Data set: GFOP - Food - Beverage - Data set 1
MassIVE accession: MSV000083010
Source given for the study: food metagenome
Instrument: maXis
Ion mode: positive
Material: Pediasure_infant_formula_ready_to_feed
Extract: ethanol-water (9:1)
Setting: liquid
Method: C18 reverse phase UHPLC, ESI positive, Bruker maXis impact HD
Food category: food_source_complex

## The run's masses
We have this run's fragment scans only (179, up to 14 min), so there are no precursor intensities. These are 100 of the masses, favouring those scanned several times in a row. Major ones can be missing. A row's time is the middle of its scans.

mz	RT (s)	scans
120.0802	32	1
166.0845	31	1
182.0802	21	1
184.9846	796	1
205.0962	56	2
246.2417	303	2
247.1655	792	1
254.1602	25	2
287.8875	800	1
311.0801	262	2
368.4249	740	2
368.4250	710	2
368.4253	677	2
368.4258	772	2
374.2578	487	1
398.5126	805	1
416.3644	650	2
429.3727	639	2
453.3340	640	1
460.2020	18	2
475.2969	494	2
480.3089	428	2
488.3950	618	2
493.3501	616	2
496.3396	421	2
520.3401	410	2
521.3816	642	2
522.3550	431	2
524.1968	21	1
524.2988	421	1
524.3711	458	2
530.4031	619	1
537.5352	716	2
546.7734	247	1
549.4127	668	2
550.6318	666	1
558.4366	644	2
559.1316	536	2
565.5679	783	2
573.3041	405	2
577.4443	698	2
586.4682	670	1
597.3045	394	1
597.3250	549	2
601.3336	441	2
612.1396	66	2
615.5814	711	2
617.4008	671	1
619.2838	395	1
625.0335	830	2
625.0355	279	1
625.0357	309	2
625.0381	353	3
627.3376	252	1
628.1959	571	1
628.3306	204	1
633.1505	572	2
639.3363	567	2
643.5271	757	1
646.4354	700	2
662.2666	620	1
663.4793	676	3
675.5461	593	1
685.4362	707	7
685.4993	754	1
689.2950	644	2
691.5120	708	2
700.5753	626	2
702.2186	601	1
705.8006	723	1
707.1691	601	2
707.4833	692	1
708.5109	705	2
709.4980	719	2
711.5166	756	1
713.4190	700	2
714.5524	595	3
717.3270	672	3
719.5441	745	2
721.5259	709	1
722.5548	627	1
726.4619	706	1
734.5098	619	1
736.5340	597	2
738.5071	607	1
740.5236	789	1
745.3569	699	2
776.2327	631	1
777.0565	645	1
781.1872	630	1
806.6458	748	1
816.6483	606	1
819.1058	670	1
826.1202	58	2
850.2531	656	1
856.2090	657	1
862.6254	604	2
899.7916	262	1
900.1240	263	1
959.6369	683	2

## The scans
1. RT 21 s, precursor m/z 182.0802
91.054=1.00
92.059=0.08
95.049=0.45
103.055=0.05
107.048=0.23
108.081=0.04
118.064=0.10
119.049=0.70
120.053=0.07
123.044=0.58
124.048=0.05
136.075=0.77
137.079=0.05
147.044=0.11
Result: Putatively Tyrosine (C9H11NO3, [M+H]+): NC(Cc1ccc(O)cc1)C(=O)O Isomers are not excluded.
Peak formulas, by exact mass:
m/z 91.054 C7H7+ benzyl/tropylium
m/z 95.049 C6H7O+ (piece *c1ccc(O)cc1)
m/z 103.055 C8H7+
m/z 107.048 C7H7O+ hydroxybenzyl
m/z 118.064 C8H8N+
m/z 119.049 C8H7O+
m/z 123.044 C7H7O2+
m/z 136.075 C8H10NO+ tyrosine immonium
m/z 147.044 C9H7O2+

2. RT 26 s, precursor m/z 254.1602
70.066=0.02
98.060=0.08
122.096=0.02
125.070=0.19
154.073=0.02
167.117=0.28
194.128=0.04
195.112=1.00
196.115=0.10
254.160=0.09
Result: [M+H]+ of C11H19N5O2; a weak lead is Verpacamide A, NC(N)=NCCCC1NC(=O)C2CCCN2C1=O or something close to it. Estimated probability 0.68. Class: Carboxylic acids and derivatives.
Peak formulas, by exact mass:
m/z 98.060 C5H8NO+
m/z 125.070 C6H9N2O+
m/z 167.117 C9H15N2O+
m/z 195.112 C10H15N2O2+
m/z 254.160 C11H20N5O2+ (precursor)

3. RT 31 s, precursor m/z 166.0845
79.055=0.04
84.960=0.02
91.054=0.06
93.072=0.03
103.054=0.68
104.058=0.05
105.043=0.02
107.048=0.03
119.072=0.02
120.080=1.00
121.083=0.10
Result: C9H11NO2, seen as [M+H]+; assigned to Phenylalanine, NC(Cc1ccccc1)C(=O)O. Estimated probability 0.94. Class: Carboxylic acids and derivatives.
Possible structures for C9H11NO2 [M+H]+ (probability):
Phenylalanine, NC(Cc1ccccc1)C(=O)O: 94%
other: 6%
Peak formulas, by exact mass:
m/z 91.054 C7H7+ benzyl/tropylium
m/z 103.054 C8H7+
m/z 120.080 C8H10N+ phenylalanine immonium

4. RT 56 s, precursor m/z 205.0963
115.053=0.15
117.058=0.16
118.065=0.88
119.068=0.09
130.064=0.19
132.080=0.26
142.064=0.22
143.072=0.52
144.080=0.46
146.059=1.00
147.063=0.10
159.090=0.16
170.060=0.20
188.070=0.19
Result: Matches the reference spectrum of Tryptophan. Formula C11H12N2O2, ion [M+H]+, structure NC(Cc1c[nH]c2ccccc12)C(=O)O.
Peak formulas, by exact mass:
m/z 115.053 C9H7+
m/z 118.065 C8H8N+ (piece *c1c[nH]c2ccccc12)
m/z 130.064 C9H8N+ indolylmethyl (quinolinium)
m/z 132.080 C9H10N+ (piece *Cc1c[nH]c2ccccc12)
m/z 142.064 C10H8N+
m/z 144.080 C10H10N+
m/z 146.059 C9H8NO+
m/z 159.090 C10H11N2+ tryptophan immonium
m/z 170.060 C11H8NO+
m/z 188.070 C11H10NO2+

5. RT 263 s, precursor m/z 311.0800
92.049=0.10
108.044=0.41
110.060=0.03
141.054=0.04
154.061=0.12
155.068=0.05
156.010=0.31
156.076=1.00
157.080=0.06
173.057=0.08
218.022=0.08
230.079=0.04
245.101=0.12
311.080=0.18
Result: Likely Sulfadimethoxine, COc1cc(NS(=O)(=O)c2ccc(N)cc2)nc(OC)n1 (C12H14N4O4S, [M+H]+). Estimated probability 0.79. Class: Benzene and substituted derivatives.
Possible structures for C12H14N4O4S [M+H]+ (probability):
Sulfadimethoxine, COc1cc(NS(=O)(=O)c2ccc(N)cc2)nc(OC)n1: 79%
sulphamoprine, COc1cc(OC)nc(NS(=O)(=O)c2ccc(N)cc2)n1: 9%
Sulfadoxine, COc1ncnc(NS(=O)(=O)c2ccc(N)cc2)c1OC: 5%
other: 7%
Peak formulas, by exact mass:
m/z 92.049 C6H6N+ (piece *c1ccc(N)cc1)
m/z 108.044 C6H6NO+
m/z 141.054 C7H9O3+
m/z 154.061 C6H8N3O2+ (piece *Nc1cc(OC)nc(OC)n1)
m/z 156.010 C6H6NO2S+ (piece *S(=O)(=O)c1ccc(N)cc1)
m/z 156.076 C6H10N3O2+ (piece *Nc1cc(OC)nc(OC)n1)
m/z 218.022 C6H8N3O4S+ (piece *S(=O)(=O)Nc1cc(OC)nc(OC)n1)
m/z 245.101 C12H13N4O2+
m/z 311.080 C12H15N4O4S+ (precursor)

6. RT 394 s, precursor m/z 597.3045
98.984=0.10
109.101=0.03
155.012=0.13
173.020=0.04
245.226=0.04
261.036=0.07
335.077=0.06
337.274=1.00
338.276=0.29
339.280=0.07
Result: Tentatively the lipid LPI 18:2 (C27H49O12P, [M+H]+). Estimated probability 0.66.
Peak formulas, by exact mass:
m/z 98.984 H4O4P+
m/z 261.036 C6H14O9P+
m/z 337.274 C21H37O3+

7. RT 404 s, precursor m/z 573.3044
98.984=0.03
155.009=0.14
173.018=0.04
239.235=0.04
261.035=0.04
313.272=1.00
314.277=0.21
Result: Likely the lipid LPI 16:0 (C25H49O12P, [M+H]+). Estimated probability 0.90.
Peak formulas, by exact mass:
m/z 155.009 C3H8O5P+
m/z 261.035 C6H14O9P+
m/z 313.272 C19H37O3+

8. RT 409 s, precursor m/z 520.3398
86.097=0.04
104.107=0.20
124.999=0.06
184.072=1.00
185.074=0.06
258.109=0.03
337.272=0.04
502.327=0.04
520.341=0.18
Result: Lipid: LPC 18:2 (C26H50NO7P, [M+H]+).
Peak formulas, by exact mass:
m/z 104.107 C5H14NO+
m/z 124.999 C2H6O4P+
m/z 184.072 C5H15NO4P+
m/z 520.341 C26H51NO7P+ (precursor)

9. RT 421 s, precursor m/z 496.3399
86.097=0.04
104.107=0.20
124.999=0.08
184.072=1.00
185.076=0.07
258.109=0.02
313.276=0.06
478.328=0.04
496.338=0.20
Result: lysophosphatidylcholine; LPC 16:0; C24H50NO7P; [M+H]+.
Peak formulas, by exact mass:
m/z 104.107 C5H14NO+
m/z 124.999 C2H6O4P+
m/z 184.072 C5H15NO4P+
m/z 496.338 C24H51NO7P+ (precursor)

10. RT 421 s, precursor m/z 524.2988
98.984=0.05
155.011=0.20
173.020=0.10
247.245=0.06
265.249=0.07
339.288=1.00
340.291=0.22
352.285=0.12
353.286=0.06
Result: [M+H]+ of C24H46NO9P. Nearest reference: LPS 18:1; the fit is partial. Compound class: lysophosphatidylserine.
Peak formulas, by exact mass:
m/z 98.984 H4O4P+
m/z 173.020 C3H10O6P+
m/z 339.288 C21H39O3+
m/z 352.285 C21H38NO3+

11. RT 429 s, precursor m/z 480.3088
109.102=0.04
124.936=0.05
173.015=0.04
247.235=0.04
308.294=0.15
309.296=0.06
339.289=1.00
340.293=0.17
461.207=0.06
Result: Lipid: LPE 18:1 (C23H46NO7P, [M+H]+).
Peak formulas, by exact mass:
m/z 308.294 C20H38NO+
m/z 339.289 C21H39O3+

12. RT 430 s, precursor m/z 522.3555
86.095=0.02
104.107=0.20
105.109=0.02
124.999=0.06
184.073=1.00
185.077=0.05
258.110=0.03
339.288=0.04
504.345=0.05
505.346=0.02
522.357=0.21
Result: Fragments are those of a lysophosphatidylcholine. Mass fits LPC 18:1, C26H52NO7P, as [M+H]+. The chain is known only by its carbons and double bonds.
Peak formulas, by exact mass:
m/z 104.107 C5H14NO+
m/z 124.999 C2H6O4P+
m/z 184.073 C5H15NO4P+
m/z 339.288 C21H39O3+
m/z 504.345 C26H51NO6P+
m/z 522.357 C26H53NO7P+ (precursor)

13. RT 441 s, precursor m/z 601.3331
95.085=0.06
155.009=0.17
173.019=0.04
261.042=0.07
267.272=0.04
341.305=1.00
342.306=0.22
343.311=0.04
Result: Likely the lipid LPI 18:0 (C27H53O12P, [M+H]+). Estimated probability 0.78.
Peak formulas, by exact mass:
m/z 95.085 C7H11+
m/z 155.009 C3H8O5P+
m/z 341.305 C21H41O3+

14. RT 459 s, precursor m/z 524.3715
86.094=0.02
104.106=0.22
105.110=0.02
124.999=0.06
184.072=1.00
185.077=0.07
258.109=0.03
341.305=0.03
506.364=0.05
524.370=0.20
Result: Lipid: LPC 18:0 (C26H54NO7P, [M+H]+).
Peak formulas, by exact mass:
m/z 104.106 C5H14NO+
m/z 124.999 C2H6O4P+
m/z 184.072 C5H15NO4P+
m/z 524.370 C26H55NO7P+ (precursor)

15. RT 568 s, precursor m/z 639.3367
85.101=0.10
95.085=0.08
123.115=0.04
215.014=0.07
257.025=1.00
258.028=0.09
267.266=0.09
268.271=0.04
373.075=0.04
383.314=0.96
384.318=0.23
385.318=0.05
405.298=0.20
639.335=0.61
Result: [M+Na]+ of C31H52O12; a weak lead is CCCCCCCCCCCCCCCCCC(=O)OCC(COC(=O)C(OC(C)=O)C(OC(C)=O)C(=O)O)OC(C)=O or something close to it. Estimated probability 0.63.
Peak formulas, by exact mass:
m/z 85.101 C6H13+
m/z 95.085 C7H11+
m/z 215.014 C6H8NaO7+
m/z 257.025 C8H10NaO8+
m/z 267.266 C18H35O+
m/z 639.335 C31H52NaO12+ (precursor)

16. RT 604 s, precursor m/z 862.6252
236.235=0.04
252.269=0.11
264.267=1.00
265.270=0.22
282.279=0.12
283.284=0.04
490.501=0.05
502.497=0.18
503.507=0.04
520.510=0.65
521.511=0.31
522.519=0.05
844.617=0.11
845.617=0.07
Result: C46H87NO13, seen as [M+H]+: Hex2Cer 18:1;O2/16:0.
Peak formulas, by exact mass:
m/z 252.269 C17H34N+
m/z 264.267 C18H34N+
m/z 282.279 C18H36NO+
m/z 490.501 C33H64NO+
m/z 502.497 C34H64NO+
m/z 520.510 C34H66NO2+
m/z 522.519 C34H68NO2+
m/z 844.617 C46H86NO12+

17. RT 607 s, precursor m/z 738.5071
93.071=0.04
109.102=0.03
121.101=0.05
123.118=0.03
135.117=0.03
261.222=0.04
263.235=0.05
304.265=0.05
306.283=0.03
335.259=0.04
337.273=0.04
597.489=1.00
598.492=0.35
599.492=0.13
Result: phosphatidylethanolamine; PE 36:5; C41H72NO8P; [M+H]+.
Peak formulas, by exact mass:
m/z 121.101 C9H13+
m/z 261.222 C18H29O+
m/z 263.235 C18H31O+
m/z 304.265 C20H34NO+
m/z 337.273 C21H37O3+
m/z 597.489 C39H65O4+

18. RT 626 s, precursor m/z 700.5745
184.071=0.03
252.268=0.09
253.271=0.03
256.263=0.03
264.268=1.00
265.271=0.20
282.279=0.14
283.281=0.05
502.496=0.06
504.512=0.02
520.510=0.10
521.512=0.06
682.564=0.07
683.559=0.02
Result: Fragments are those of a hexosylceramide. Mass fits HexCer 18:1;O2/16:0, C40H77NO8, as [M+H]+.
Peak formulas, by exact mass:
m/z 252.268 C17H34N+
m/z 264.268 C18H34N+
m/z 282.279 C18H36NO+
m/z 502.496 C34H64NO+
m/z 520.510 C34H66NO2+
m/z 682.564 C40H76NO7+

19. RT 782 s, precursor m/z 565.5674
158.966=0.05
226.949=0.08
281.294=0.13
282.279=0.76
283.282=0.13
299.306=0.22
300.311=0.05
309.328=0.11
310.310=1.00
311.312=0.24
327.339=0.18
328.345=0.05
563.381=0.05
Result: Likely N-[2-(hexadecanoylamino)ethyl]octadecanamide, CCCCCCCCCCCCCCCCCC(=O)NCCNC(=O)CCCCCCCCCCCCCCC or a close isomer (C36H72N2O2, [M+H]+). Estimated probability 0.73. Class: Fatty Acyls.
Peak formulas, by exact mass:
m/z 281.294 C18H37N2+
m/z 282.279 C18H36NO+
m/z 299.306 C18H39N2O+
m/z 310.310 C20H40NO+
m/z 327.339 C20H43N2O+

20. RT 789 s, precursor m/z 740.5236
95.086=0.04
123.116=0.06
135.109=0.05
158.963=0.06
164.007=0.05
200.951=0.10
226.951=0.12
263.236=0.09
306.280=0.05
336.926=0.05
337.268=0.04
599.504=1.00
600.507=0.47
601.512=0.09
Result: [M+H]+ of PE 36:4, C41H74NO8P (rule-based lipid annotation).
Peak formulas, by exact mass:
m/z 123.116 C9H15+
m/z 263.236 C18H31O+
m/z 306.280 C20H36NO+
m/z 599.504 C39H67O4+

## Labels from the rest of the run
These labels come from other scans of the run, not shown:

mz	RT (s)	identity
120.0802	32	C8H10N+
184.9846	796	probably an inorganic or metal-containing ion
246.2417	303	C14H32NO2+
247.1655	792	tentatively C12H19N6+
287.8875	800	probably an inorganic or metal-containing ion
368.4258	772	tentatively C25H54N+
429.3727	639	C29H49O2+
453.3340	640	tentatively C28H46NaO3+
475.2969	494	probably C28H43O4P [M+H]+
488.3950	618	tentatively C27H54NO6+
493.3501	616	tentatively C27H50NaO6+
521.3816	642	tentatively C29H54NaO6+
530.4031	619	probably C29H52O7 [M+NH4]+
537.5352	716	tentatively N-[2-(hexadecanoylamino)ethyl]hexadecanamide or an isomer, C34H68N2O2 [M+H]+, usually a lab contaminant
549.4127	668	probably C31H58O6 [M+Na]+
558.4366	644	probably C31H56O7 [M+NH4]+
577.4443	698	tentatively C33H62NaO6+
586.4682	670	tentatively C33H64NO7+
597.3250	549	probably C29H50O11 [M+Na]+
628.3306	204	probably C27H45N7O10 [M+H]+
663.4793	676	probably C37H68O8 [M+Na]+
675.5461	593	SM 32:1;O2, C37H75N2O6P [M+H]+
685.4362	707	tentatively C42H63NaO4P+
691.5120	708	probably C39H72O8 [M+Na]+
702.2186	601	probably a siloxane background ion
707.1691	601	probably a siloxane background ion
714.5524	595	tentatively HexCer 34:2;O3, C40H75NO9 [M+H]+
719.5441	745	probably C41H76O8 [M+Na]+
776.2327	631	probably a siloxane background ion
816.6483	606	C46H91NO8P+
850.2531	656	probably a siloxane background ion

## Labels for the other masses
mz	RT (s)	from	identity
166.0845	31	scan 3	Phenylalanine, C9H11NO2 [M+H]+
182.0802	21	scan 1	putatively Tyrosine, C9H11NO3 [M+H]+
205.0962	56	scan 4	putatively Tryptophan, C11H12N2O2 [M+H]+
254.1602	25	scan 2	tentatively Verpacamide A or an isomer, C11H19N5O2 [M+H]+
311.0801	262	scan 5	likely Sulfadimethoxine, C12H14N4O4S [M+H]+, often an added standard
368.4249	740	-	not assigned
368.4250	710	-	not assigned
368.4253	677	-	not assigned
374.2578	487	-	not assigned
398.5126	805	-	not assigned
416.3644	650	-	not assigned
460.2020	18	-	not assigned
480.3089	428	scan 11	LPE 18:1, C23H46NO7P [M+H]+
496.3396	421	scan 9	LPC 16:0, C24H50NO7P [M+H]+
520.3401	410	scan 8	LPC 18:2, C26H50NO7P [M+H]+
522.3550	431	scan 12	LPC 18:1, C26H52NO7P [M+H]+
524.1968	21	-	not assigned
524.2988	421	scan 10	tentatively LPS 18:1 or an isomer, C24H46NO9P [M+H]+
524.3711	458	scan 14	LPC 18:0, C26H54NO7P [M+H]+
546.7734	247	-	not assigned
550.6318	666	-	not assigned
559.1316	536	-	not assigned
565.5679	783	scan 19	likely N-[2-(hexadecanoylamino)ethyl]octadecanamide or an isomer, C36H72N2O2 [M+H]+, usually a lab contaminant
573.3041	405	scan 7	likely LPI 16:0, C25H49O12P [M+H]+
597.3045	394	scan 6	tentatively LPI 18:2, C27H49O12P [M+H]+
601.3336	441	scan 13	likely LPI 18:0, C27H53O12P [M+H]+
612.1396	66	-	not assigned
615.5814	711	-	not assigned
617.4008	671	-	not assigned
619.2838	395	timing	probably [M+Na]+ of the molecule that gives 597.3045 (tentatively LPI 18:2)
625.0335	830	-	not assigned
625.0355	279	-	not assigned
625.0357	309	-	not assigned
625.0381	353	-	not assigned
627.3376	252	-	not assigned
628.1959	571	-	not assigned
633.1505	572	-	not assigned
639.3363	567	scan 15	tentatively CCCCCCCCCCCCCCCCCC(=O)OCC(COC(=O)C(OC(C)=O)C(OC(C)=O)C(=O)O)OC(C)=O or an isomer, C31H52O12 [M+Na]+
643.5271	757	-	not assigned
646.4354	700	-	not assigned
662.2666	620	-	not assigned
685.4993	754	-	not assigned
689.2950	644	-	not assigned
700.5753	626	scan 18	HexCer 18:1;O2/16:0, C40H77NO8 [M+H]+
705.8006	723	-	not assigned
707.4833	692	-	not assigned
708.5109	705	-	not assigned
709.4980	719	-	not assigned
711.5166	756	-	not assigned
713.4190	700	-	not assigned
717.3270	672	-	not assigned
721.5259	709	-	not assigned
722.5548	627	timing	probably [M+Na]+ of the molecule that gives 700.5753 (HexCer 18:1;O2/16:0)
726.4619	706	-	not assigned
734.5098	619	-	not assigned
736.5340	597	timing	probably [M+Na]+ of the molecule that gives 714.5524 (tentatively HexCer 34:2;O3)
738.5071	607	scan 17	PE 36:5, C41H72NO8P [M+H]+
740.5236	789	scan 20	PE 36:4, C41H74NO8P [M+H]+
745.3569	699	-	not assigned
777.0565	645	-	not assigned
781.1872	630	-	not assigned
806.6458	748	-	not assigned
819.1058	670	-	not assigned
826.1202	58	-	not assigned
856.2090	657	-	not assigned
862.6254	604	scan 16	putatively Hex2Cer 18:1;O2/16:0, C46H87NO13 [M+H]+
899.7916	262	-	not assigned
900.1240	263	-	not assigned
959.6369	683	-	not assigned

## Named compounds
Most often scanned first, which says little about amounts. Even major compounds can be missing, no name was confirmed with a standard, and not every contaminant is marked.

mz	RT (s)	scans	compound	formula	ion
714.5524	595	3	tentatively HexCer 34:2;O3	C40H75NO9	[M+H]+
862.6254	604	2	putatively Hex2Cer 18:1;O2/16:0	C46H87NO13	[M+H]+
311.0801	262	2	likely Sulfadimethoxine, often an added standard	C12H14N4O4S	[M+H]+
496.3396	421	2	LPC 16:0	C24H50NO7P	[M+H]+
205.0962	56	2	putatively Tryptophan	C11H12N2O2	[M+H]+
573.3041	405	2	likely LPI 16:0	C25H49O12P	[M+H]+
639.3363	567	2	tentatively CCCCCCCCCCCCCCCCCC(=O)OCC(COC(=O)C(OC(C)=O)C(OC(C)=O)C(=O)O)OC(C)=O or an isomer	C31H52O12	[M+Na]+
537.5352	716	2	tentatively N-[2-(hexadecanoylamino)ethyl]hexadecanamide or an isomer, usually a lab contaminant	C34H68N2O2	[M+H]+
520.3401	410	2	LPC 18:2	C26H50NO7P	[M+H]+
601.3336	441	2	likely LPI 18:0	C27H53O12P	[M+H]+
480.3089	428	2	LPE 18:1	C23H46NO7P	[M+H]+
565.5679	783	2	likely N-[2-(hexadecanoylamino)ethyl]octadecanamide or an isomer, usually a lab contaminant	C36H72N2O2	[M+H]+
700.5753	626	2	HexCer 18:1;O2/16:0	C40H77NO8	[M+H]+
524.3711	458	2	LPC 18:0	C26H54NO7P	[M+H]+
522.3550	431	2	LPC 18:1	C26H52NO7P	[M+H]+
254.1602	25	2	tentatively Verpacamide A or an isomer	C11H19N5O2	[M+H]+
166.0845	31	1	Phenylalanine	C9H11NO2	[M+H]+
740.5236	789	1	PE 36:4	C41H74NO8P	[M+H]+
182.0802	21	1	putatively Tyrosine	C9H11NO3	[M+H]+
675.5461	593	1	SM 32:1;O2	C37H75N2O6P	[M+H]+
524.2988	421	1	tentatively LPS 18:1 or an isomer	C24H46NO9P	[M+H]+
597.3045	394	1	tentatively LPI 18:2	C27H49O12P	[M+H]+
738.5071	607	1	PE 36:5	C41H72NO8P	[M+H]+